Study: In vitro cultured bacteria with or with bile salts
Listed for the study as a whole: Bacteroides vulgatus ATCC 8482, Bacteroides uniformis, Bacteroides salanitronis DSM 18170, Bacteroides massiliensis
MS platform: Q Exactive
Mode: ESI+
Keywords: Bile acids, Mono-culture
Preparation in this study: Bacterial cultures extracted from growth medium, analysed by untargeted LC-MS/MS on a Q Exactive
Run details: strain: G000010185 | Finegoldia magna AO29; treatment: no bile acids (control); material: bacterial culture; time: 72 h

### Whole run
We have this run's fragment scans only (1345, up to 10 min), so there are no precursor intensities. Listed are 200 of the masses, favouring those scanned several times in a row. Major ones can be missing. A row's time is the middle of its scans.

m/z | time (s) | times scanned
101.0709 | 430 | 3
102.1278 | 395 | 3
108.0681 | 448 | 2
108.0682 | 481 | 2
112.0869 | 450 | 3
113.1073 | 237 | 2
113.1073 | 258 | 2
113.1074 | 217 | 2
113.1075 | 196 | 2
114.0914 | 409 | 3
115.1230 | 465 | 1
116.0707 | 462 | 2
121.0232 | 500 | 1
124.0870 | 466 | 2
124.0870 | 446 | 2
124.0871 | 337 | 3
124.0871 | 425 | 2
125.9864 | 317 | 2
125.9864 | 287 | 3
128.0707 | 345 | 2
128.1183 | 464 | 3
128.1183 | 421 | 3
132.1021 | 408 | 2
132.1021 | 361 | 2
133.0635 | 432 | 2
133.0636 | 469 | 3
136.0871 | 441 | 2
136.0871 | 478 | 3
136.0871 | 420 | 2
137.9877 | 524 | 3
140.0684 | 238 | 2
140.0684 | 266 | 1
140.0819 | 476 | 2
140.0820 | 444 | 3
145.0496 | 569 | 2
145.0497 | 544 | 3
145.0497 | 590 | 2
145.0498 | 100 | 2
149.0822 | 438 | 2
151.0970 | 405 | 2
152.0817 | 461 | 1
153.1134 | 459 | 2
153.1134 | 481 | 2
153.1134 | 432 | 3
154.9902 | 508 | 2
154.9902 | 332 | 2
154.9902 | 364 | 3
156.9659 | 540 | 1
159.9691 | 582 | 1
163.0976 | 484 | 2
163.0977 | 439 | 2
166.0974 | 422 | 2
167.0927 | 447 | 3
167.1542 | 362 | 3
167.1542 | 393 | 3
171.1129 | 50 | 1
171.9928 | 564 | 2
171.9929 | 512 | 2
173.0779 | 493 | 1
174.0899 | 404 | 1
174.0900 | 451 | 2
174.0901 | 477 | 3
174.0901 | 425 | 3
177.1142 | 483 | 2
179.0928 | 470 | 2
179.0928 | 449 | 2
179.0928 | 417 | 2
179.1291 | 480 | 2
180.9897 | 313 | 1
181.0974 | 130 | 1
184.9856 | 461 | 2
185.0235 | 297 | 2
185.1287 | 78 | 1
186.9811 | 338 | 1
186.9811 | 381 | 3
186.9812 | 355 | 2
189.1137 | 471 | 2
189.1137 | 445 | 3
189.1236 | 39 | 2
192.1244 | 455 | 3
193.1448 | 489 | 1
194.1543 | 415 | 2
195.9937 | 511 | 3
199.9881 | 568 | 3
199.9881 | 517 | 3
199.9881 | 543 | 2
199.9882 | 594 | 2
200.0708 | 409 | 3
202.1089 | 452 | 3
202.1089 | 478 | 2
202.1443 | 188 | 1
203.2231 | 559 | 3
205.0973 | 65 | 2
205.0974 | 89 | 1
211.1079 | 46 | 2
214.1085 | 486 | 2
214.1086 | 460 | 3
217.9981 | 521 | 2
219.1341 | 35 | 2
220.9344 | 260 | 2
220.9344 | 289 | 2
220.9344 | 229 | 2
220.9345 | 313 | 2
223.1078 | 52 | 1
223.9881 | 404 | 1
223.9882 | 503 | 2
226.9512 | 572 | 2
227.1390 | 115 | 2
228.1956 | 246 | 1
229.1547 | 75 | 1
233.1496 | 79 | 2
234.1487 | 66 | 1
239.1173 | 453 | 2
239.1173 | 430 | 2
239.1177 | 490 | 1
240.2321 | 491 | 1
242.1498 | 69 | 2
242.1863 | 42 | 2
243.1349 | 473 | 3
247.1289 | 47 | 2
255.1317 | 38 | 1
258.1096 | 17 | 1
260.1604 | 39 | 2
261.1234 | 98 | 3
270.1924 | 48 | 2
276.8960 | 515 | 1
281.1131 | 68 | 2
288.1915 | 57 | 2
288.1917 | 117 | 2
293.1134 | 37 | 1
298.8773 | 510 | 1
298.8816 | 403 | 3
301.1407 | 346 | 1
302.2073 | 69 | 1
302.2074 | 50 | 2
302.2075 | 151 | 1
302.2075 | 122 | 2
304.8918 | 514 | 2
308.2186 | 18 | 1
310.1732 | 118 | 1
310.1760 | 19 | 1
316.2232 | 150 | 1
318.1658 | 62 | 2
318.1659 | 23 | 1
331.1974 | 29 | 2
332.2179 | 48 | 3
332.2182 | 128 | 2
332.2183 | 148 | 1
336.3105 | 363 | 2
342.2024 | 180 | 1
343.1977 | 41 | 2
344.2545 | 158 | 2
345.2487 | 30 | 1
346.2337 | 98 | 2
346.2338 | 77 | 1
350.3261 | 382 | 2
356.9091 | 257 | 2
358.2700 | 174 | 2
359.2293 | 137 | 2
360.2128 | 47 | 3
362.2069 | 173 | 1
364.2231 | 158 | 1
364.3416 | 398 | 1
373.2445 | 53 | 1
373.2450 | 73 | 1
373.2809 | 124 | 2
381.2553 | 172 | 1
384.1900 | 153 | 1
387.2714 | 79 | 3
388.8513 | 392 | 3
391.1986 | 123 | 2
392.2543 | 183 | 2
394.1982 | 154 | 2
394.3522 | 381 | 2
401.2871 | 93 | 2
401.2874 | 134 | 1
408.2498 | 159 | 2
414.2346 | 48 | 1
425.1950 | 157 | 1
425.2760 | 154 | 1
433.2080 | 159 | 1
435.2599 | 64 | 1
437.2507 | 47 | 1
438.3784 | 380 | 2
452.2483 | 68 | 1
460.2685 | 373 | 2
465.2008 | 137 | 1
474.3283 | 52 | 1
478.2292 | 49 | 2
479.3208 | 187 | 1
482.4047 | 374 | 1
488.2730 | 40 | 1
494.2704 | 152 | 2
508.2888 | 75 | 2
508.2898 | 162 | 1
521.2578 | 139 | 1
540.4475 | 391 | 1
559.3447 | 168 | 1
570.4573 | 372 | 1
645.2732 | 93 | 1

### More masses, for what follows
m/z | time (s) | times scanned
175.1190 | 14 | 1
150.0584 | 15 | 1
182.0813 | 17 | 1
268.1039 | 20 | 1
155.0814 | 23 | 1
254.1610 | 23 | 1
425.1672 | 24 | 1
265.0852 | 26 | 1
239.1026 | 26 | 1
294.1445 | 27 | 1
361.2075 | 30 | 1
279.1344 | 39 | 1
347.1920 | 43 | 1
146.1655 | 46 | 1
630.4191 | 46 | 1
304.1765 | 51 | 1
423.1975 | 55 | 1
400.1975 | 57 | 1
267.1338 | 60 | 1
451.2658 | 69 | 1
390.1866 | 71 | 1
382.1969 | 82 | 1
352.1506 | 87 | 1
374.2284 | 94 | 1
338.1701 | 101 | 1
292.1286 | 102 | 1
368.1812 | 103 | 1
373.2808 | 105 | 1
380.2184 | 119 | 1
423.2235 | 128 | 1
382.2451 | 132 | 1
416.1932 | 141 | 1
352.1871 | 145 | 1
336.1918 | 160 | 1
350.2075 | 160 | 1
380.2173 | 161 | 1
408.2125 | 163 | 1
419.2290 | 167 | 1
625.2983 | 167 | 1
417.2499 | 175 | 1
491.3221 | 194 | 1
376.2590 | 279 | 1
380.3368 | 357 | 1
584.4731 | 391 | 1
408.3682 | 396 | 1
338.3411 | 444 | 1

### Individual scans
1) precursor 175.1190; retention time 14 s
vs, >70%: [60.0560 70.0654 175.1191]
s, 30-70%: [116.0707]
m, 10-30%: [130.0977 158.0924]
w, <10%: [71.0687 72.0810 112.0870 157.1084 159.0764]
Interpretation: [M+H]+ of Arginine (C6H14N4O2); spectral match. N=C(N)NCCCC(N)C(=O)O.
Peak formulas, by exact mass: 70.0654 C4H8N+; 72.0810 C4H10N+; 112.0870 C5H10N3+; 116.0707 C5H10NO2+; 130.0977 C5H12N3O+; 157.1084 C6H13N4O+; 158.0924 C6H12N3O2+; 175.1191 C6H15N4O2+ (precursor)

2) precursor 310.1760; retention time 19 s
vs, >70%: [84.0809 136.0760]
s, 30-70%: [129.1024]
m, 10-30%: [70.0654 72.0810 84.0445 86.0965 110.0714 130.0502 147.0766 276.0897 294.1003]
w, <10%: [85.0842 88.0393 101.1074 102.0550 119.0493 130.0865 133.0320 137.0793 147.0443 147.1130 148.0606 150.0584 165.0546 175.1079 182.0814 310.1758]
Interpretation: Tentatively H-Lys-Tyr-OH, NCCCCC(N)C(=O)NC(Cc1ccc(O)cc1)C(=O)O or a related isomer (C15H23N3O4, [M+H]+).
Peak formulas, by exact mass: 70.0654 C4H8N+; 72.0810 C4H10N+; 84.0445 C4H6NO+; 84.0809 C5H10N+; 86.0965 C5H12N+; 88.0393 C3H6NO2+; 101.1074 C5H13N2+; 102.0550 C4H8NO2+; 110.0714 C5H8N3+; 119.0493 C8H7O+; 129.1024 C6H13N2O+; 130.0502 C5H8NO3+; 130.0865 C6H12NO2+; 136.0760 C8H10NO+; 147.0443 C9H7O2+; 147.0766 C5H11N2O3+; 147.1130 C6H15N2O2+; 148.0606 C5H10NO4+; 165.0546 C9H9O3+; 175.1079 C7H15N2O3+; 182.0814 C9H12NO3+; 310.1758 C15H24N3O4+ (precursor)
Ranked candidates for C15H23N3O4 [M+H]+: 0.39 H-Lys-Tyr-OH, NCCCCC(N)C(=O)NC(Cc1ccc(O)cc1)C(=O)O; 0.16 tyrosyllysine, NCCCCC(NC(=O)C(N)Cc1ccc(O)cc1)C(=O)O; 0.45 other

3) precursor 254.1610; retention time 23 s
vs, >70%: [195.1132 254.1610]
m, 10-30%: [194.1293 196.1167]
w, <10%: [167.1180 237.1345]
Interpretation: Tentatively Verpacamide A, NC(N)=NCCCC1NC(=O)C2CCCN2C1=O or a related isomer (C11H19N5O2, [M+H]+).
Peak formulas, by exact mass: 167.1180 C9H15N2O+; 194.1293 C10H16N3O+; 195.1132 C10H15N2O2+; 237.1345 C11H17N4O2+; 254.1610 C11H20N5O2+ (precursor)

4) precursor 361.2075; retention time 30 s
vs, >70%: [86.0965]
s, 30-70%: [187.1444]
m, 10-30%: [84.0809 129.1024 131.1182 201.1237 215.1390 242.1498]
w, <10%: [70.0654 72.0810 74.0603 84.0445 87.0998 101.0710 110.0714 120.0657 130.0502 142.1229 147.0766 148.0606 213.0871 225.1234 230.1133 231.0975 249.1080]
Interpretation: Tentatively Leu-Gln-Thr, CC(C)CC(N)C(=O)NC(CCC(N)=O)C(=O)NC(C(=O)O)C(C)O or a related isomer (C15H28N4O6, [M+H]+).
Peak formulas, by exact mass: 70.0654 C4H8N+; 72.0810 C4H10N+; 74.0603 C3H8NO+; 84.0445 C4H6NO+; 84.0809 C5H10N+; 86.0965 C5H12N+; 101.0710 C4H9N2O+; 110.0714 C5H8N3+; 120.0657 C4H10NO3+; 129.1024 C6H13N2O+; 130.0502 C5H8NO3+; 131.1182 C6H15N2O+; 142.1229 C8H16NO+; 147.0766 C5H11N2O3+; 148.0606 C5H10NO4+; 187.1444 C9H19N2O2+; 201.1237 C9H17N2O3+; 213.0871 C9H13N2O4+; 215.1390 C10H19N2O3+; 225.1234 C11H17N2O3+; 230.1133 C9H16N3O4+; 231.0975 C9H15N2O5+; 242.1498 C11H20N3O3+; 249.1080 C9H17N2O6+
Ranked candidates for C15H28N4O6 [M+H]+: 0.33 Leu-Gln-Thr, CC(C)CC(N)C(=O)NC(CCC(N)=O)C(=O)NC(C(=O)O)C(C)O; 0.05 Leu-Thr-Gln, CC(C)CC(N)C(=O)NC(C(=O)NC(CCC(N)=O)C(=O)O)C(C)O; 0.05 Ile-Gln-Thr, CCC(C)C(N)C(=O)NC(CCC(N)=O)C(=O)NC(C(=O)O)C(C)O; 0.57 other

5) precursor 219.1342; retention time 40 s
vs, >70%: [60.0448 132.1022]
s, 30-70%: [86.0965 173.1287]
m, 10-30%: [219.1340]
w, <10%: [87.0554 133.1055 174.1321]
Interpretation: C9H18N2O4, seen as [M+H]+. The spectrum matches Serylleucine, O=C(NC(CC(C)C)C(=O)O)C(N)CO (MSI level 2). A positional isomer or stereoisomer could give the same spectrum.
Peak formulas, by exact mass: 60.0448 C2H6NO+; 86.0965 C5H12N+; 87.0554 C3H7N2O+; 132.1022 C6H14NO2+; 173.1287 C8H17N2O2+; 219.1340 C9H19N2O4+ (precursor)

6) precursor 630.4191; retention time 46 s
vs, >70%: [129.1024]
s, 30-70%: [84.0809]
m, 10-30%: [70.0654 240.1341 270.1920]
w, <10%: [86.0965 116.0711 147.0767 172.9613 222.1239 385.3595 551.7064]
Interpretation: Tentatively CC(C)CC(N)C(=O)NC(CCCCN)C(=O)NC(CCC(=O)O)C(=O)NC(CCCCN)C(=O)NC(CC(C)C)C(=O)O or a related isomer (C29H55N7O8, [M+H]+).
Peak formulas, by exact mass: 70.0654 C4H8N+; 84.0809 C5H10N+; 86.0965 C5H12N+; 116.0711 C5H10NO2+; 129.1024 C6H13N2O+; 147.0767 C5H11N2O3+; 222.1239 C11H16N3O2+; 240.1341 C11H18N3O3+; 270.1920 C12H24N5O2+; 385.3595 C26H45N2+

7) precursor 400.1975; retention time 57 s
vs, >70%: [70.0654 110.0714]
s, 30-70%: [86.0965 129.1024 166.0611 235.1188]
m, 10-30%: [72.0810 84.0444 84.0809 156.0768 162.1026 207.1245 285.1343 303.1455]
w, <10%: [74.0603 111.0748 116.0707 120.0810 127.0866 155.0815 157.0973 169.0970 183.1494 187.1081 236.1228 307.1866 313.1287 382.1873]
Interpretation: [M+H]+ of C20H25N5O4; probably O=C(O)C(Cc1ccccc1)NC(=O)C(Cc1cnc[nH]1)NC(=O)C1CCCN1 or a near isomer. Likely class: Polypeptides.
Peak formulas, by exact mass: 70.0654 C4H8N+; 72.0810 C4H10N+; 74.0603 C3H8NO+; 84.0444 C4H6NO+; 84.0809 C5H10N+; 86.0965 C5H12N+; 110.0714 C5H8N3+; 116.0707 C5H10NO2+; 120.0810 C8H10N+; 127.0866 C6H11N2O+; 129.1024 C6H13N2O+; 155.0815 C7H11N2O2+; 156.0768 C6H10N3O2+; 157.0973 C7H13N2O2+; 162.1026 C9H12N3+; 166.0611 C7H8N3O2+; 169.0970 C8H13N2O2+; 183.1494 C10H19N2O+; 187.1081 C8H15N2O3+; 207.1245 C10H15N4O+; 235.1188 C11H15N4O2+; 285.1343 C15H17N4O2+; 303.1455 C15H19N4O3+; 313.1287 C16H17N4O3+; 382.1873 C20H24N5O3+

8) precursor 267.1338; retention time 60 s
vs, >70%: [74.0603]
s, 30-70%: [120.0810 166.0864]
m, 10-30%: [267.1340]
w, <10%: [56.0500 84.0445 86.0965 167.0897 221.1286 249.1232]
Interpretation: [M+H]+, C13H18N2O4, c1ccc(CC(NC(=O)C(N)C(C)O)C(=O)O)cc1, H-Thr-Phe-OH [level 2] No standard was run, so an isomer is possible.
Peak formulas, by exact mass: 56.0500 C3H6N+; 74.0603 C3H8NO+; 84.0445 C4H6NO+; 86.0965 C5H12N+; 120.0810 C8H10N+ phenylalanine immonium; 166.0864 C9H12NO2+; 221.1286 C12H17N2O2+; 249.1232 C13H17N2O3+; 267.1340 C13H19N2O4+ (precursor)

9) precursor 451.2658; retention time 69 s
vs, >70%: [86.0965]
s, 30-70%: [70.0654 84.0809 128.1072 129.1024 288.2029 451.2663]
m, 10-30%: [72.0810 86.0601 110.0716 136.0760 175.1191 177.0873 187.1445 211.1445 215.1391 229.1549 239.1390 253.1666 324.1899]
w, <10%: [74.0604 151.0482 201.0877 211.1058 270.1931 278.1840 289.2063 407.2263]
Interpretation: Tentatively Ile-Arg-Tyr, CCC(C)C(N)C(=O)NC(CCCN=C(N)N)C(=O)NC(Cc1ccc(O)cc1)C(=O)O or a related isomer (C21H34N6O5, [M+H]+).
Peak formulas, by exact mass: 70.0654 C4H8N+; 72.0810 C4H10N+; 74.0604 C3H8NO+; 84.0809 C5H10N+; 86.0601 C4H8NO+; 86.0965 C5H12N+; 110.0716 C5H8N3+; 128.1072 C7H14NO+; 129.1024 C6H13N2O+; 136.0760 C8H10NO+; 175.1191 C6H15N4O2+; 177.0873 C6H13N2O4+; 187.1445 C9H19N2O2+; 211.1445 C11H19N2O2+; 215.1391 C10H19N2O3+; 229.1549 C11H21N2O3+; 239.1390 C12H19N2O3+; 253.1666 C12H21N4O2+; 270.1931 C12H24N5O2+; 288.2029 C12H26N5O3+; 324.1899 C14H24N6O3+•; 451.2663 C21H35N6O5+ (precursor)

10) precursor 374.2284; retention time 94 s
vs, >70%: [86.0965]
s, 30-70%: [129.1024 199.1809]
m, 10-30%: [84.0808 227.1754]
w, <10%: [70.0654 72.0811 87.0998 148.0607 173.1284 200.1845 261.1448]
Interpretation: Tentatively Ile-Ile-Glu, CCC(C)C(N)C(=O)NC(C(=O)NC(CCC(=O)O)C(=O)O)C(C)CC or a related isomer (C17H31N3O6, [M+H]+).
Peak formulas, by exact mass: 70.0654 C4H8N+; 72.0811 C4H10N+; 84.0808 C5H10N+; 86.0965 C5H12N+; 129.1024 C6H13N2O+; 148.0607 C5H10NO4+; 173.1284 C8H17N2O2+; 199.1809 C11H23N2O+; 227.1754 C12H23N2O2+; 261.1448 C11H21N2O5+
Ranked candidates for C17H31N3O6 [M+H]+: 0.16 Ile-Ile-Glu, CCC(C)C(N)C(=O)NC(C(=O)NC(CCC(=O)O)C(=O)O)C(C)CC; 0.10 Leu-Leu-Glu, CC(C)CC(N)C(=O)NC(CC(C)C)C(=O)NC(CCC(=O)O)C(=O)O; 0.07 Ile-Leu-Glu, CCC(C)C(N)C(=O)NC(CC(C)C)C(=O)NC(CCC(=O)O)C(=O)O; 0.05 Leu-Ile-Glu, CCC(C)C(NC(=O)C(N)CC(C)C)C(=O)NC(CCC(=O)O)C(=O)O; 0.62 other

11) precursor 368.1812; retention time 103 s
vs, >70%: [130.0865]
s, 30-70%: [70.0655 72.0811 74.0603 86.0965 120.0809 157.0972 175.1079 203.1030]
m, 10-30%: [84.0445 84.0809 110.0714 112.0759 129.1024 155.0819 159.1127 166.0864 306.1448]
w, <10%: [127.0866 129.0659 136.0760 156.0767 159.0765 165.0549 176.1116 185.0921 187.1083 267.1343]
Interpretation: Tentatively Thr-Thr-Phe, CC(O)C(N)C(=O)NC(C(=O)NC(Cc1ccccc1)C(=O)O)C(C)O or a related isomer (C17H25N3O6, [M+H]+). Likely class: Polypeptides.
Peak formulas, by exact mass: 70.0655 C4H8N+; 72.0811 C4H10N+; 74.0603 C3H8NO+; 84.0445 C4H6NO+; 84.0809 C5H10N+; 86.0965 C5H12N+; 110.0714 C5H8N3+; 112.0759 C6H10NO+; 120.0809 C8H10N+; 127.0866 C6H11N2O+; 129.0659 C5H9N2O2+; 129.1024 C6H13N2O+; 130.0865 C6H12NO2+; 136.0760 C8H10NO+; 155.0819 C7H11N2O2+; 156.0767 C6H10N3O2+; 157.0972 C7H13N2O2+; 159.0765 C6H11N2O3+; 159.1127 C7H15N2O2+; 165.0549 C9H9O3+; 166.0864 C9H12NO2+; 175.1079 C7H15N2O3+; 185.0921 C8H13N2O3+; 187.1083 C8H15N2O3+; 203.1030 C8H15N2O4+; 267.1343 C13H19N2O4+; 306.1448 C15H20N3O4+

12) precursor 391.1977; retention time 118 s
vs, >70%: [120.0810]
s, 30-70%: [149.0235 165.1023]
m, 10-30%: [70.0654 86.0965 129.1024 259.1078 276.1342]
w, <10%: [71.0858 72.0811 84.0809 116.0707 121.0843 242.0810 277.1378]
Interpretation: Tentatively Phe-Gln-Pro, NC(=O)CCC(NC(=O)C(N)Cc1ccccc1)C(=O)N1CCCC1C(=O)O or a related isomer (C19H26N4O5, [M+H]+). Likely class: Carboxylic acids and derivatives.
Peak formulas, by exact mass: 70.0654 C4H8N+; 71.0858 C5H11+; 72.0811 C4H10N+; 84.0809 C5H10N+; 86.0965 C5H12N+; 116.0707 C5H10NO2+; 120.0810 C8H10N+; 129.1024 C6H13N2O+; 149.0235 C8H5O3+; 165.1023 C9H13N2O+; 242.0810 C14H12NO3+; 259.1078 C14H15N2O3+; 276.1342 C14H18N3O3+

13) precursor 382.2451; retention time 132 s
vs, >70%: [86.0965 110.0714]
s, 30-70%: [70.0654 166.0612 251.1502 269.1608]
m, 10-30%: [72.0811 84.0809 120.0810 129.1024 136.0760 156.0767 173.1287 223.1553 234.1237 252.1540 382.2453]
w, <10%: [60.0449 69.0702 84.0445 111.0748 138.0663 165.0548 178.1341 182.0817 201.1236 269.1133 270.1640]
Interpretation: Tentatively CCC(C)C(NC(=O)C(Cc1cnc[nH]1)NC(=O)C(N)CC(C)C)C(=O)O or a related isomer (C18H31N5O4, [M+H]+).
Peak formulas, by exact mass: 60.0449 C2H6NO+; 69.0702 C5H9+; 70.0654 C4H8N+; 72.0811 C4H10N+; 84.0445 C4H6NO+; 84.0809 C5H10N+; 86.0965 C5H12N+; 110.0714 C5H8N3+; 120.0810 C8H10N+; 129.1024 C6H13N2O+; 136.0760 C8H10NO+; 138.0663 C6H8N3O+; 156.0767 C6H10N3O2+; 165.0548 C9H9O3+; 166.0612 C7H8N3O2+; 173.1287 C8H17N2O2+; 178.1341 C10H16N3+; 182.0817 C9H12NO3+; 201.1236 C9H17N2O3+; 223.1553 C11H19N4O+; 234.1237 C12H16N3O2+; 251.1502 C12H19N4O2+; 269.1608 C12H21N4O3+; 382.2453 C18H32N5O4+ (precursor)

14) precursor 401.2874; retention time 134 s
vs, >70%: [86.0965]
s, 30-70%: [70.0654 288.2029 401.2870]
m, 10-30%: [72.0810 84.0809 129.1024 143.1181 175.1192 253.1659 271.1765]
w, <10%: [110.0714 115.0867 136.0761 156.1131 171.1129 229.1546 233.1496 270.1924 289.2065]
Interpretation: Tentatively Ile-Arg-Leu, CCC(C)C(N)C(=O)NC(CCCN=C(N)N)C(=O)NC(CC(C)C)C(=O)O or a related isomer (C18H36N6O4, [M+H]+).
Peak formulas, by exact mass: 70.0654 C4H8N+; 72.0810 C4H10N+; 84.0809 C5H10N+; 86.0965 C5H12N+; 110.0714 C5H8N3+; 115.0867 C5H11N2O+; 129.1024 C6H13N2O+; 136.0761 C8H10NO+; 143.1181 C7H15N2O+; 156.1131 C7H14N3O+; 171.1129 C8H15N2O2+; 175.1192 C6H15N4O2+; 229.1546 C11H21N2O3+; 233.1496 C10H21N2O4+; 253.1659 C12H21N4O2+; 270.1924 C12H24N5O2+; 271.1765 C12H23N4O3+; 288.2029 C12H26N5O3+; 401.2870 C18H37N6O4+ (precursor)

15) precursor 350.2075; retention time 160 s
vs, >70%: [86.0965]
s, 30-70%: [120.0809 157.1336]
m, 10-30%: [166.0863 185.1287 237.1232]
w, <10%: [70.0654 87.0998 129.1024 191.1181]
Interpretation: [M+H]+ of C18H27N3O4; probably Ile-Ala-Phe, CCC(C)C(N)C(=O)NC(C)C(=O)NC(Cc1ccccc1)C(=O)O or a near isomer. Likely class: Polypeptides.
Peak formulas, by exact mass: 70.0654 C4H8N+; 86.0965 C5H12N+; 120.0809 C8H10N+; 129.1024 C6H13N2O+; 157.1336 C8H17N2O+; 166.0863 C9H12NO2+; 185.1287 C9H17N2O2+; 191.1181 C11H15N2O+; 237.1232 C12H17N2O3+

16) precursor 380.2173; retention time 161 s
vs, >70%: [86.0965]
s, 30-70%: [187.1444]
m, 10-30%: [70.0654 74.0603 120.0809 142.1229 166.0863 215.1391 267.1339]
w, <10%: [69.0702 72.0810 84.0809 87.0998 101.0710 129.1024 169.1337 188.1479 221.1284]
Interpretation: Tentatively Thr-Ile-Phe, CCC(C)C(NC(=O)C(N)C(C)O)C(=O)NC(Cc1ccccc1)C(=O)O or a related isomer (C19H29N3O5, [M+H]+). Likely class: Polypeptides.
Peak formulas, by exact mass: 69.0702 C5H9+; 70.0654 C4H8N+; 72.0810 C4H10N+; 74.0603 C3H8NO+; 84.0809 C5H10N+; 86.0965 C5H12N+; 101.0710 C4H9N2O+; 120.0809 C8H10N+; 129.1024 C6H13N2O+; 142.1229 C8H16NO+; 166.0863 C9H12NO2+; 169.1337 C9H17N2O+; 187.1444 C9H19N2O2+; 215.1391 C10H19N2O3+; 221.1284 C12H17N2O2+; 267.1339 C13H19N2O4+

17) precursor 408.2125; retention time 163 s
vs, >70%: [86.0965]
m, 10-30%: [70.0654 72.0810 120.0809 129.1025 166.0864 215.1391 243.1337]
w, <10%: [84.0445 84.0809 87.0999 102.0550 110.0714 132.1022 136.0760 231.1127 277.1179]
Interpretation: Tentatively Ile-Glu-Phe, CCC(C)C(N)C(=O)NC(CCC(=O)O)C(=O)NC(Cc1ccccc1)C(=O)O or a related isomer (C20H29N3O6, [M+H]+).
Peak formulas, by exact mass: 70.0654 C4H8N+; 72.0810 C4H10N+; 84.0445 C4H6NO+; 84.0809 C5H10N+; 86.0965 C5H12N+; 102.0550 C4H8NO2+; 110.0714 C5H8N3+; 120.0809 C8H10N+; 129.1025 C6H13N2O+; 132.1022 C6H14NO2+; 136.0760 C8H10NO+; 166.0864 C9H12NO2+; 215.1391 C10H19N2O3+; 231.1127 C13H15N2O2+; 243.1337 C11H19N2O4+; 277.1179 C14H17N2O4+
Ranked candidates for C20H29N3O6 [M+H]+: 0.34 Ile-Glu-Phe, CCC(C)C(N)C(=O)NC(CCC(=O)O)C(=O)NC(Cc1ccccc1)C(=O)O; 0.09 Leu-Glu-Phe, CC(C)CC(N)C(=O)NC(CCC(=O)O)C(=O)NC(Cc1ccccc1)C(=O)O; 0.04 Glu-Ile-Phe, CCC(C)C(NC(=O)C(N)CCC(=O)O)C(=O)NC(Cc1ccccc1)C(=O)O; 0.53 other

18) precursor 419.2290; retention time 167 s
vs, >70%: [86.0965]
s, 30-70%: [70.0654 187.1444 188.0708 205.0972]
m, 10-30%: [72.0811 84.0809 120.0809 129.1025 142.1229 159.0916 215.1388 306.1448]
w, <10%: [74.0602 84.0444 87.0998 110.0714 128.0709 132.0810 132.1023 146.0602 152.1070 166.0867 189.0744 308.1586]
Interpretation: Tentatively CCC(C)C(N)C(=O)NC(C(=O)NC(Cc1c[nH]c2ccccc12)C(=O)O)C(C)O or a related isomer (C21H30N4O5, [M+H]+).
Peak formulas, by exact mass: 70.0654 C4H8N+; 72.0811 C4H10N+; 74.0602 C3H8NO+; 84.0444 C4H6NO+; 84.0809 C5H10N+; 86.0965 C5H12N+; 110.0714 C5H8N3+; 120.0809 C8H10N+; 128.0709 C6H10NO2+; 129.1025 C6H13N2O+; 132.0810 C9H10N+; 132.1023 C6H14NO2+; 142.1229 C8H16NO+; 146.0602 C9H8NO+; 152.1070 C9H14NO+; 159.0916 C10H11N2+; 166.0867 C9H12NO2+; 187.1444 C9H19N2O2+; 188.0708 C11H10NO2+; 205.0972 C11H13N2O2+; 215.1388 C10H19N2O3+; 306.1448 C15H20N3O4+
Ranked candidates for C21H30N4O5 [M+H]+: 0.34 CCC(C)C(N)C(=O)NC(C(=O)NC(Cc1c[nH]c2ccccc12)C(=O)O)C(C)O; 0.03 CCC(C)C(NC(=O)C(N)C(C)O)C(=O)NC(Cc1c[nH]c2ccccc12)C(=O)O; 0.63 other

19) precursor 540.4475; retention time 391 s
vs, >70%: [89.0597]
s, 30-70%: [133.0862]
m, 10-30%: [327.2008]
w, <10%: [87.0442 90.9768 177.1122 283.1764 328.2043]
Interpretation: Tentatively CCCCCCCCCCCCCCOCCOCCOCCOCCOCCOCCOCCO or a related isomer (C28H58O8, [M+NH4]+).
Peak formulas, by exact mass: 87.0442 C4H7O2+; 283.1764 C12H27O7+; 327.2008 C14H31O8+

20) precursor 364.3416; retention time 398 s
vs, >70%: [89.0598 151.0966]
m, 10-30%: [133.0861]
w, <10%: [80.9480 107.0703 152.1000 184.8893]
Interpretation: Tentatively 2-[2-(2-tetradecoxyethoxy)ethoxy]ethanol, CCCCCCCCCCCCCCOCCOCCOCCO or a related isomer (C20H42O4, [M+NH4]+).
Peak formulas, by exact mass: 107.0703 C4H11O3+; 151.0966 C6H15O4+

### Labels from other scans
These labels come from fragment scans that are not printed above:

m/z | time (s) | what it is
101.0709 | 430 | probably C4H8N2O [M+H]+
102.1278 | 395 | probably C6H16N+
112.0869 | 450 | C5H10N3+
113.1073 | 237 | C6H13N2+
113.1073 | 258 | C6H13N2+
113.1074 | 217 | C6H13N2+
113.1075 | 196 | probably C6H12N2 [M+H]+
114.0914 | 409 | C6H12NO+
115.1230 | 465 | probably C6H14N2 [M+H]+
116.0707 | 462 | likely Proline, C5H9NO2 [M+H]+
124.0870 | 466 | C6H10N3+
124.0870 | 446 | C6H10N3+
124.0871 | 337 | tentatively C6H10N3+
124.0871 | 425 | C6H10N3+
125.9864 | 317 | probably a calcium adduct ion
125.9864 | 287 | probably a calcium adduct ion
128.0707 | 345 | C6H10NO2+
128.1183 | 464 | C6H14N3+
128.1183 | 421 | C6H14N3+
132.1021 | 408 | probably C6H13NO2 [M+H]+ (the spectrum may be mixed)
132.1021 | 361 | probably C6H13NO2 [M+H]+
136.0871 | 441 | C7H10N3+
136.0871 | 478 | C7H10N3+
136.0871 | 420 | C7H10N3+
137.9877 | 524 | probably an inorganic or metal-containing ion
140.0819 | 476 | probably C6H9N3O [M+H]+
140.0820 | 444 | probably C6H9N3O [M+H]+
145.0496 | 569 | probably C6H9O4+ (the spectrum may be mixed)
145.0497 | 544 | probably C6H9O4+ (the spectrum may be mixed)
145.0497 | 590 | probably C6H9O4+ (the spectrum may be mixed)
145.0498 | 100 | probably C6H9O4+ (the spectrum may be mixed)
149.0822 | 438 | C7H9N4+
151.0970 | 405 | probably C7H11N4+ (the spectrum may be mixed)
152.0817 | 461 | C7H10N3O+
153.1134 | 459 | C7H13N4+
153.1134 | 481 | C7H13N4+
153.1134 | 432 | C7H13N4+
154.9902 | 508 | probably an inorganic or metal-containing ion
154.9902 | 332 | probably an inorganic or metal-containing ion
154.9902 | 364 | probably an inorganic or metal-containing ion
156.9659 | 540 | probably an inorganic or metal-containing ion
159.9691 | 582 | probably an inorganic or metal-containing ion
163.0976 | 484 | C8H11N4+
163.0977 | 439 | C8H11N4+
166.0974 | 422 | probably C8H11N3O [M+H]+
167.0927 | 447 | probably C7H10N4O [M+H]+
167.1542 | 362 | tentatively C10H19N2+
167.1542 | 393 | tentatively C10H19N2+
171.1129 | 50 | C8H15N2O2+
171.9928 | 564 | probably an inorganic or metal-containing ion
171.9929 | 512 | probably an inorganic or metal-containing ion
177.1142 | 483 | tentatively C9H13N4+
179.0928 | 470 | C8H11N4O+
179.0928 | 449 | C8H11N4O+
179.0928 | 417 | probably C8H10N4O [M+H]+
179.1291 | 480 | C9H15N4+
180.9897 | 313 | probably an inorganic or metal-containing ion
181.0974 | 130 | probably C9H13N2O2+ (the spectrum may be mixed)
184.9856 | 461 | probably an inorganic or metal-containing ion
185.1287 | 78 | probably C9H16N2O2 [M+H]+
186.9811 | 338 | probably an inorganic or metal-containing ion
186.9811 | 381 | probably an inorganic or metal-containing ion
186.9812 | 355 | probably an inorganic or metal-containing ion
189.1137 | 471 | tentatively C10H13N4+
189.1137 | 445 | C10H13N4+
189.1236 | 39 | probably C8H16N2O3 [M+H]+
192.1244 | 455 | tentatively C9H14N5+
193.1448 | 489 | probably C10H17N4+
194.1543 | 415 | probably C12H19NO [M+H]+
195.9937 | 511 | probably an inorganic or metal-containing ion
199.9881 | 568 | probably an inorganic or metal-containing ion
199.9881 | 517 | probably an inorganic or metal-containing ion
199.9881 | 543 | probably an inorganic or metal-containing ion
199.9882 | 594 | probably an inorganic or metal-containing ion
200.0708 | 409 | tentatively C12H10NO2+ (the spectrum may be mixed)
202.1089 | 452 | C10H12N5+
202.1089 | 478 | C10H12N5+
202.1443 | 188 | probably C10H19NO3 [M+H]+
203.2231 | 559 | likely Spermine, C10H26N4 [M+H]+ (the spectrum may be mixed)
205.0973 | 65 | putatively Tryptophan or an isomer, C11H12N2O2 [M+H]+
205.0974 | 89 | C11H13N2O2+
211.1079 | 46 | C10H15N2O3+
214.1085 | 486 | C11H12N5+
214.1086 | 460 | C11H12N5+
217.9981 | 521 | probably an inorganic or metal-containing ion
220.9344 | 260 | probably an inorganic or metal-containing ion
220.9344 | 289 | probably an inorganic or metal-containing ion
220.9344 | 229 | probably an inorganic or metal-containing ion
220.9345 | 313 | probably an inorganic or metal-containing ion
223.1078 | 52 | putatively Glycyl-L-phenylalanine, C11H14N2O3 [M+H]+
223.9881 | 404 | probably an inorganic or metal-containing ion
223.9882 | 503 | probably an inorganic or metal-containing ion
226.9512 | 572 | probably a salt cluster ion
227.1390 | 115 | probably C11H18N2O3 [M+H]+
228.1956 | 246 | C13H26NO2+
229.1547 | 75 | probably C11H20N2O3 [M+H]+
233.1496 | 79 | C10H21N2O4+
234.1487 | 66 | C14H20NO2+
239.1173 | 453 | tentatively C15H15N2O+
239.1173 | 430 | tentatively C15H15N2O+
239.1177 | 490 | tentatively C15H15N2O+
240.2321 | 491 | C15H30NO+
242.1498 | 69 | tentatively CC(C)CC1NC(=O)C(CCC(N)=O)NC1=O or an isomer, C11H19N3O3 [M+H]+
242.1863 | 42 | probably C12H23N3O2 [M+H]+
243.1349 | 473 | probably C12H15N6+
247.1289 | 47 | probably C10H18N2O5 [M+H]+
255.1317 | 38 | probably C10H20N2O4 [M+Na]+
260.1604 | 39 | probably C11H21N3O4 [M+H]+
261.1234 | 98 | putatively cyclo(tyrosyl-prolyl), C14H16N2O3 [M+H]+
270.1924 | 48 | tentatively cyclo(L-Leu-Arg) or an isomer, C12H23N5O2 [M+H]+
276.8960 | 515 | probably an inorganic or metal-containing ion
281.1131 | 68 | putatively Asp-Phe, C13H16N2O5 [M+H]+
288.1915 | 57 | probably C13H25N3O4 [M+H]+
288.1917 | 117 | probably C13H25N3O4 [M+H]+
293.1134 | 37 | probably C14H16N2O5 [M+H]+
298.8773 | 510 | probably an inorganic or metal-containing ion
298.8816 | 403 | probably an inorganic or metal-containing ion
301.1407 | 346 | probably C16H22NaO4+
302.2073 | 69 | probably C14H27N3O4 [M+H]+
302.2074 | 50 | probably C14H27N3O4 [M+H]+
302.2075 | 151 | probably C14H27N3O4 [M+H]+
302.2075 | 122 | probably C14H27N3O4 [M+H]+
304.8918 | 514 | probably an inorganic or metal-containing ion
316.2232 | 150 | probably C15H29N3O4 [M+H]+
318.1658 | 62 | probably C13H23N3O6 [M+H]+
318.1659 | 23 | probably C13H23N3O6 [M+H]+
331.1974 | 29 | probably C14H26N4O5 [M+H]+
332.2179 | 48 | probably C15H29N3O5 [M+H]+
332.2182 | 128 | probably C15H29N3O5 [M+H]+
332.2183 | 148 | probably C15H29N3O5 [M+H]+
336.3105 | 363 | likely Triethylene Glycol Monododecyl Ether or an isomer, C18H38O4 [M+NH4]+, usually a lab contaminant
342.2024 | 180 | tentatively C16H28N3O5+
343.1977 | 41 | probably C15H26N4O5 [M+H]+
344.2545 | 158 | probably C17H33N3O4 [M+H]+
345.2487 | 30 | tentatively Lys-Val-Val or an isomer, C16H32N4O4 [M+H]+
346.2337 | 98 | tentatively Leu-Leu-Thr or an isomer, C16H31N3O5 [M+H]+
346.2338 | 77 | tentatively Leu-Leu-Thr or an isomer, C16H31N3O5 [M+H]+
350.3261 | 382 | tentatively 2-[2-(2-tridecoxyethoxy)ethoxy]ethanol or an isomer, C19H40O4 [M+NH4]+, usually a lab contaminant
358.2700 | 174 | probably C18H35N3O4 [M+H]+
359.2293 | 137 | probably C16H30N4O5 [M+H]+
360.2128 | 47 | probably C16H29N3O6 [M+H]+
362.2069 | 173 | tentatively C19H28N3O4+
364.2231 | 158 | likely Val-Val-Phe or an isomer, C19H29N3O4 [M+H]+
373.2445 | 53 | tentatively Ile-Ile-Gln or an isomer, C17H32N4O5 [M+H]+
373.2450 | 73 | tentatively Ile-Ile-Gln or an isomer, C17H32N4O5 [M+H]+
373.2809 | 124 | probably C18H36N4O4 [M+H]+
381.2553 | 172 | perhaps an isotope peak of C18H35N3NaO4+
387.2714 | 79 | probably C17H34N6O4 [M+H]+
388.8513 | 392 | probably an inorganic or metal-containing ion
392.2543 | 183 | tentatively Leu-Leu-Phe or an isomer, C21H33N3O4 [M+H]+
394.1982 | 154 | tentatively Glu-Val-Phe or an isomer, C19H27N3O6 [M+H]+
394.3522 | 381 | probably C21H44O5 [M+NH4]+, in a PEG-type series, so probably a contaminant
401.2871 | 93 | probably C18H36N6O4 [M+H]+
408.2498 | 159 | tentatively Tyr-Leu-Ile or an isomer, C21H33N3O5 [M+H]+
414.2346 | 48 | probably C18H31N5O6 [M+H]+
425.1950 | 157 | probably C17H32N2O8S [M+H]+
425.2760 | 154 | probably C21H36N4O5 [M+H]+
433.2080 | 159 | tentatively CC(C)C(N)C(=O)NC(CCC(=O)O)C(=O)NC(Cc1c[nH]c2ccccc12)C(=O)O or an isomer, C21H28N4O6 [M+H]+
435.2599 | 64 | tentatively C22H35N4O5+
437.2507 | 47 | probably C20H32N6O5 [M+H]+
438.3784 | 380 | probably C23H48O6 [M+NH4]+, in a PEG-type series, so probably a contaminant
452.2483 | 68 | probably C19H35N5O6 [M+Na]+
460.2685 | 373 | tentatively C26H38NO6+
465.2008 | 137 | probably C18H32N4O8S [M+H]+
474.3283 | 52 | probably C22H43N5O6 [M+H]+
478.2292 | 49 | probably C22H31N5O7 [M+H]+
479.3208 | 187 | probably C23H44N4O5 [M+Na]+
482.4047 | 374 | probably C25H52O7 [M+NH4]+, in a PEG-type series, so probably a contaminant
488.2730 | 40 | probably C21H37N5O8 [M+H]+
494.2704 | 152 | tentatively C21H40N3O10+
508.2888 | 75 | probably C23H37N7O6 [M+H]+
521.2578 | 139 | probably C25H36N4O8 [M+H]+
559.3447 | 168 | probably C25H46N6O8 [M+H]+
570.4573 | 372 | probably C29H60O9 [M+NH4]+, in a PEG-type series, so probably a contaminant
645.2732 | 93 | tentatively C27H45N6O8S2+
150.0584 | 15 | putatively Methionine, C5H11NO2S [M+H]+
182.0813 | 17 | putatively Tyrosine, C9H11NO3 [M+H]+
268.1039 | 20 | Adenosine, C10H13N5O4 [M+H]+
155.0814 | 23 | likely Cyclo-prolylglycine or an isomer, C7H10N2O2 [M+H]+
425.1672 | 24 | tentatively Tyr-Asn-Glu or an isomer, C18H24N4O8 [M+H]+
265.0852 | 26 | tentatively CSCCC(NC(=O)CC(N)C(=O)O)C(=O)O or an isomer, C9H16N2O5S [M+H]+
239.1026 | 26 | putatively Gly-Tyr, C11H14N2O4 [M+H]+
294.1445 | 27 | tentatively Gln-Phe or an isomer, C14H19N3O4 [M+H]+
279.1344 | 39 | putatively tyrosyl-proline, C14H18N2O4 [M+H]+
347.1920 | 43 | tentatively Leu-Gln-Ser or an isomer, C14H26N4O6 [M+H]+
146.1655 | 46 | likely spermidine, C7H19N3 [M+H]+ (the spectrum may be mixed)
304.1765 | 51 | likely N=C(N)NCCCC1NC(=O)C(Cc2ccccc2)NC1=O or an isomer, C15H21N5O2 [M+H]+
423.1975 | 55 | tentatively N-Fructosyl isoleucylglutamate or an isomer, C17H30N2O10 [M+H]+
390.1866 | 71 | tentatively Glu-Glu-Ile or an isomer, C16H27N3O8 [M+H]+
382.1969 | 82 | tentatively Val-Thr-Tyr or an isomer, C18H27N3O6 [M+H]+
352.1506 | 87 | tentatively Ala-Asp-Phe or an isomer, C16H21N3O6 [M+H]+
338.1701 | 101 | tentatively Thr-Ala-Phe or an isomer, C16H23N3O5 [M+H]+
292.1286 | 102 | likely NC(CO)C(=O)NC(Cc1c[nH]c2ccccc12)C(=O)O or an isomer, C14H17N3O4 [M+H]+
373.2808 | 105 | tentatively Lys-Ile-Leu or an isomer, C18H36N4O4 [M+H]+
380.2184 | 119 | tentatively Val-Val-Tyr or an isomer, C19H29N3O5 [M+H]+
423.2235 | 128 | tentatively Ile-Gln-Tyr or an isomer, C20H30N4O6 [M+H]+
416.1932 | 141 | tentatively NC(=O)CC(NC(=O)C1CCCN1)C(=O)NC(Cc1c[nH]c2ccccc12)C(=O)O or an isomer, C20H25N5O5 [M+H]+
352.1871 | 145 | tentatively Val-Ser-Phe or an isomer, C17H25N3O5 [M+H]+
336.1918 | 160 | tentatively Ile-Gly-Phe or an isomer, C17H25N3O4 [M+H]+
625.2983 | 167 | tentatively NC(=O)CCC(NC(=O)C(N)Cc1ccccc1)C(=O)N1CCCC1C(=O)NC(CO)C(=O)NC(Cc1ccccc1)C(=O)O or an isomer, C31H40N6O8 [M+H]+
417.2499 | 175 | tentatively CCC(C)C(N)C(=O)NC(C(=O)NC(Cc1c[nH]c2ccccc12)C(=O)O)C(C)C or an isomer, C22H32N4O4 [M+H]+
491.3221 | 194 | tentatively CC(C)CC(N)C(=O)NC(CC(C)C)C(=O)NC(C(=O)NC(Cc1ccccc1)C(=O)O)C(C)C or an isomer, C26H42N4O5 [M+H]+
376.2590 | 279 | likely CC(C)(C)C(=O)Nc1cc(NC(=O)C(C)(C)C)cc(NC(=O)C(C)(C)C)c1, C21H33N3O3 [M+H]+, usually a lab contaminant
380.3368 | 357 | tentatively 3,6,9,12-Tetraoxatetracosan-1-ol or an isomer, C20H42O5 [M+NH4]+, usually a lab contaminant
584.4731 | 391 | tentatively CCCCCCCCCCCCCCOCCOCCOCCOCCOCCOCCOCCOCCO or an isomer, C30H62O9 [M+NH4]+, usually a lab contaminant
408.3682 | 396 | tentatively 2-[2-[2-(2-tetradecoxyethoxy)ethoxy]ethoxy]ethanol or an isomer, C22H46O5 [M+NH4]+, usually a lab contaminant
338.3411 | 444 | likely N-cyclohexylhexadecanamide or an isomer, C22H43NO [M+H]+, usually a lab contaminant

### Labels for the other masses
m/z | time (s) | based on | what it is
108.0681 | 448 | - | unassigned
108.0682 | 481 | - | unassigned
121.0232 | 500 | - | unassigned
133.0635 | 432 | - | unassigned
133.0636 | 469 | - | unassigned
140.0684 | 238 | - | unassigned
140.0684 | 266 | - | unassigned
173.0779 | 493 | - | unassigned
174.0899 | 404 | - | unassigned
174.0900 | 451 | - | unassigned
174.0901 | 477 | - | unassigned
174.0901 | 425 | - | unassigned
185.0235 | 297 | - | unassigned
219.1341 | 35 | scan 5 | putatively Serylleucine or an isomer, C9H18N2O4 [M+H]+
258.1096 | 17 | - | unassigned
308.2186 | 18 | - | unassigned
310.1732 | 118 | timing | probably [M+Na]+ of the molecule that gives 288.1917 (C13H25N3O4)
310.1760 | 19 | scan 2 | tentatively H-Lys-Tyr-OH or an isomer, C15H23N3O4 [M+H]+
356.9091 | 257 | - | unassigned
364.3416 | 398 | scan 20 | tentatively 2-[2-(2-tetradecoxyethoxy)ethoxy]ethanol or an isomer, C20H42O4 [M+NH4]+, usually a lab contaminant
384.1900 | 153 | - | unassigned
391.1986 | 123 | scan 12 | tentatively Phe-Gln-Pro or an isomer, C19H26N4O5 [M+H]+
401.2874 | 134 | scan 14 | tentatively Ile-Arg-Leu or an isomer, C18H36N6O4 [M+H]+
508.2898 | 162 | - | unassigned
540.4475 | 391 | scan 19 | tentatively CCCCCCCCCCCCCCOCCOCCOCCOCCOCCOCCOCCO or an isomer, C28H58O8 [M+NH4]+, usually a lab contaminant
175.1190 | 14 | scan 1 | putatively Arginine, C6H14N4O2 [M+H]+
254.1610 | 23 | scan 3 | tentatively Verpacamide A or an isomer, C11H19N5O2 [M+H]+
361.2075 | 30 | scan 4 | tentatively Leu-Gln-Thr or an isomer, C15H28N4O6 [M+H]+
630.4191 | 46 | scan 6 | tentatively CC(C)CC(N)C(=O)NC(CCCCN)C(=O)NC(CCC(=O)O)C(=O)NC(CCCCN)C(=O)NC(CC(C)C)C(=O)O or an isomer, C29H55N7O8 [M+H]+
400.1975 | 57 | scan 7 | likely O=C(O)C(Cc1ccccc1)NC(=O)C(Cc1cnc[nH]1)NC(=O)C1CCCN1 or an isomer, C20H25N5O4 [M+H]+
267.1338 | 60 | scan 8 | putatively H-Thr-Phe-OH, C13H18N2O4 [M+H]+
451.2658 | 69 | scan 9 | tentatively Ile-Arg-Tyr or an isomer, C21H34N6O5 [M+H]+
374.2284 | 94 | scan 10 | tentatively Ile-Ile-Glu or an isomer, C17H31N3O6 [M+H]+
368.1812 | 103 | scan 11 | tentatively Thr-Thr-Phe or an isomer, C17H25N3O6 [M+H]+
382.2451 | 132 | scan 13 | tentatively CCC(C)C(NC(=O)C(Cc1cnc[nH]1)NC(=O)C(N)CC(C)C)C(=O)O or an isomer, C18H31N5O4 [M+H]+
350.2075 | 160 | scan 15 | likely Ile-Ala-Phe or an isomer, C18H27N3O4 [M+H]+
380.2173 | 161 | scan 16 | tentatively Thr-Ile-Phe or an isomer, C19H29N3O5 [M+H]+
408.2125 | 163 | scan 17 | tentatively Ile-Glu-Phe or an isomer, C20H29N3O6 [M+H]+
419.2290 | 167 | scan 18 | tentatively CCC(C)C(N)C(=O)NC(C(=O)NC(Cc1c[nH]c2ccccc12)C(=O)O)C(C)O or an isomer, C21H30N4O5 [M+H]+

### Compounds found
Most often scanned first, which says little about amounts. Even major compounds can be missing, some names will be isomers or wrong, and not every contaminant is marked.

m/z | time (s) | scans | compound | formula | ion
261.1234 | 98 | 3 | putatively cyclo(tyrosyl-prolyl) | C14H16N2O3 | [M+H]+
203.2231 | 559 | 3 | likely Spermine (the spectrum may be mixed) | C10H26N4 | [M+H]+
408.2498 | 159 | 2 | tentatively Tyr-Leu-Ile or an isomer | C21H33N3O5 | [M+H]+
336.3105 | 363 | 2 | likely Triethylene Glycol Monododecyl Ether or an isomer, usually a lab contaminant | C18H38O4 | [M+NH4]+
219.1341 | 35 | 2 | putatively Serylleucine or an isomer | C9H18N2O4 | [M+H]+
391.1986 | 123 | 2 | tentatively Phe-Gln-Pro or an isomer | C19H26N4O5 | [M+H]+
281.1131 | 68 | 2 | putatively Asp-Phe | C13H16N2O5 | [M+H]+
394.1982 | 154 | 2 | tentatively Glu-Val-Phe or an isomer | C19H27N3O6 | [M+H]+
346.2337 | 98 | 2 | tentatively Leu-Leu-Thr or an isomer | C16H31N3O5 | [M+H]+
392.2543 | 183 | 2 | tentatively Leu-Leu-Phe or an isomer | C21H33N3O4 | [M+H]+
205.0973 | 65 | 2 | putatively Tryptophan or an isomer | C11H12N2O2 | [M+H]+
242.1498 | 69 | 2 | tentatively CC(C)CC1NC(=O)C(CCC(N)=O)NC1=O or an isomer | C11H19N3O3 | [M+H]+
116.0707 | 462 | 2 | likely Proline | C5H9NO2 | [M+H]+
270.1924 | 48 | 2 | tentatively cyclo(L-Leu-Arg) or an isomer | C12H23N5O2 | [M+H]+
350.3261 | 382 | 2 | tentatively 2-[2-(2-tridecoxyethoxy)ethoxy]ethanol or an isomer, usually a lab contaminant | C19H40O4 | [M+NH4]+
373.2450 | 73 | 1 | tentatively Ile-Ile-Gln or an isomer | C17H32N4O5 | [M+H]+
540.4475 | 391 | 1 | tentatively CCCCCCCCCCCCCCOCCOCCOCCOCCOCCOCCOCCO or an isomer, usually a lab contaminant | C28H58O8 | [M+NH4]+
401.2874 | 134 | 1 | tentatively Ile-Arg-Leu or an isomer | C18H36N6O4 | [M+H]+
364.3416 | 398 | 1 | tentatively 2-[2-(2-tetradecoxyethoxy)ethoxy]ethanol or an isomer, usually a lab contaminant | C20H42O4 | [M+NH4]+
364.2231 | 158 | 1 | likely Val-Val-Phe or an isomer | C19H29N3O4 | [M+H]+
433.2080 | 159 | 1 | tentatively CC(C)C(N)C(=O)NC(CCC(=O)O)C(=O)NC(Cc1c[nH]c2ccccc12)C(=O)O or an isomer | C21H28N4O6 | [M+H]+
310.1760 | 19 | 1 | tentatively H-Lys-Tyr-OH or an isomer | C15H23N3O4 | [M+H]+
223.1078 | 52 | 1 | putatively Glycyl-L-phenylalanine | C11H14N2O3 | [M+H]+
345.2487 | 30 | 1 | tentatively Lys-Val-Val or an isomer | C16H32N4O4 | [M+H]+
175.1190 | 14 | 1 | putatively Arginine | C6H14N4O2 | [M+H]+
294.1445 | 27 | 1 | tentatively Gln-Phe or an isomer | C14H19N3O4 | [M+H]+
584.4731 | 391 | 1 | tentatively CCCCCCCCCCCCCCOCCOCCOCCOCCOCCOCCOCCOCCO or an isomer, usually a lab contaminant | C30H62O9 | [M+NH4]+
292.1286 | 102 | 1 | likely NC(CO)C(=O)NC(Cc1c[nH]c2ccccc12)C(=O)O or an isomer | C14H17N3O4 | [M+H]+
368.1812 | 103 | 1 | tentatively Thr-Thr-Phe or an isomer | C17H25N3O6 | [M+H]+
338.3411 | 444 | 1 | likely N-cyclohexylhexadecanamide or an isomer, usually a lab contaminant | C22H43NO | [M+H]+
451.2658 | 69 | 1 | tentatively Ile-Arg-Tyr or an isomer | C21H34N6O5 | [M+H]+
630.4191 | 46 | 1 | tentatively CC(C)CC(N)C(=O)NC(CCCCN)C(=O)NC(CCC(=O)O)C(=O)NC(CCCCN)C(=O)NC(CC(C)C)C(=O)O or an isomer | C29H55N7O8 | [M+H]+
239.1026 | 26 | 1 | putatively Gly-Tyr | C11H14N2O4 | [M+H]+
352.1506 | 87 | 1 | tentatively Ala-Asp-Phe or an isomer | C16H21N3O6 | [M+H]+
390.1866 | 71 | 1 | tentatively Glu-Glu-Ile or an isomer | C16H27N3O8 | [M+H]+
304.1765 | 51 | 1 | likely N=C(N)NCCCC1NC(=O)C(Cc2ccccc2)NC1=O or an isomer | C15H21N5O2 | [M+H]+
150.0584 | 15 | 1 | putatively Methionine | C5H11NO2S | [M+H]+
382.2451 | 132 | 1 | tentatively CCC(C)C(NC(=O)C(Cc1cnc[nH]1)NC(=O)C(N)CC(C)C)C(=O)O or an isomer | C18H31N5O4 | [M+H]+
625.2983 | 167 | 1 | tentatively NC(=O)CCC(NC(=O)C(N)Cc1ccccc1)C(=O)N1CCCC1C(=O)NC(CO)C(=O)NC(Cc1ccccc1)C(=O)O or an isomer | C31H40N6O8 | [M+H]+
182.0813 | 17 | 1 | putatively Tyrosine | C9H11NO3 | [M+H]+
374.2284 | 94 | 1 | tentatively Ile-Ile-Glu or an isomer | C17H31N3O6 | [M+H]+
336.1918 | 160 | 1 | tentatively Ile-Gly-Phe or an isomer | C17H25N3O4 | [M+H]+
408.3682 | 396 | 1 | tentatively 2-[2-[2-(2-tetradecoxyethoxy)ethoxy]ethoxy]ethanol or an isomer, usually a lab contaminant | C22H46O5 | [M+NH4]+
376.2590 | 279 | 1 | likely CC(C)(C)C(=O)Nc1cc(NC(=O)C(C)(C)C)cc(NC(=O)C(C)(C)C)c1, usually a lab contaminant | C21H33N3O3 | [M+H]+
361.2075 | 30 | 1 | tentatively Leu-Gln-Thr or an isomer | C15H28N4O6 | [M+H]+
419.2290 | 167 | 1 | tentatively CCC(C)C(N)C(=O)NC(C(=O)NC(Cc1c[nH]c2ccccc12)C(=O)O)C(C)O or an isomer | C21H30N4O5 | [M+H]+
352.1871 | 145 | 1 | tentatively Val-Ser-Phe or an isomer | C17H25N3O5 | [M+H]+
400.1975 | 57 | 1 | likely O=C(O)C(Cc1ccccc1)NC(=O)C(Cc1cnc[nH]1)NC(=O)C1CCCN1 or an isomer | C20H25N5O4 | [M+H]+
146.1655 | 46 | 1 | likely spermidine (the spectrum may be mixed) | C7H19N3 | [M+H]+
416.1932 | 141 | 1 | tentatively NC(=O)CC(NC(=O)C1CCCN1)C(=O)NC(Cc1c[nH]c2ccccc12)C(=O)O or an isomer | C20H25N5O5 | [M+H]+
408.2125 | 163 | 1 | tentatively Ile-Glu-Phe or an isomer | C20H29N3O6 | [M+H]+
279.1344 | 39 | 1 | putatively tyrosyl-proline | C14H18N2O4 | [M+H]+
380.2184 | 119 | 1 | tentatively Val-Val-Tyr or an isomer | C19H29N3O5 | [M+H]+
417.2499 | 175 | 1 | tentatively CCC(C)C(N)C(=O)NC(C(=O)NC(Cc1c[nH]c2ccccc12)C(=O)O)C(C)C or an isomer | C22H32N4O4 | [M+H]+
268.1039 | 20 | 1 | Adenosine | C10H13N5O4 | [M+H]+
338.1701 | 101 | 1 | tentatively Thr-Ala-Phe or an isomer | C16H23N3O5 | [M+H]+
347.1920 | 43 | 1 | tentatively Leu-Gln-Ser or an isomer | C14H26N4O6 | [M+H]+
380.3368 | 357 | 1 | tentatively 3,6,9,12-Tetraoxatetracosan-1-ol or an isomer, usually a lab contaminant | C20H42O5 | [M+NH4]+
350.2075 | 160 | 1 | likely Ile-Ala-Phe or an isomer | C18H27N3O4 | [M+H]+
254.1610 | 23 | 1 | tentatively Verpacamide A or an isomer | C11H19N5O2 | [M+H]+
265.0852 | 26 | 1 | tentatively CSCCC(NC(=O)CC(N)C(=O)O)C(=O)O or an isomer | C9H16N2O5S | [M+H]+
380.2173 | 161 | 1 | tentatively Thr-Ile-Phe or an isomer | C19H29N3O5 | [M+H]+
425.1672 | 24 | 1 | tentatively Tyr-Asn-Glu or an isomer | C18H24N4O8 | [M+H]+
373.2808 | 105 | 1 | tentatively Lys-Ile-Leu or an isomer | C18H36N4O4 | [M+H]+
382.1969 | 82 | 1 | tentatively Val-Thr-Tyr or an isomer | C18H27N3O6 | [M+H]+
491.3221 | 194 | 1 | tentatively CC(C)CC(N)C(=O)NC(CC(C)C)C(=O)NC(C(=O)NC(Cc1ccccc1)C(=O)O)C(C)C or an isomer | C26H42N4O5 | [M+H]+
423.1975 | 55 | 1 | tentatively N-Fructosyl isoleucylglutamate or an isomer | C17H30N2O10 | [M+H]+
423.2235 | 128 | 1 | tentatively Ile-Gln-Tyr or an isomer | C20H30N4O6 | [M+H]+
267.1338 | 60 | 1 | putatively H-Thr-Phe-OH | C13H18N2O4 | [M+H]+
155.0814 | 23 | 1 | likely Cyclo-prolylglycine or an isomer | C7H10N2O2 | [M+H]+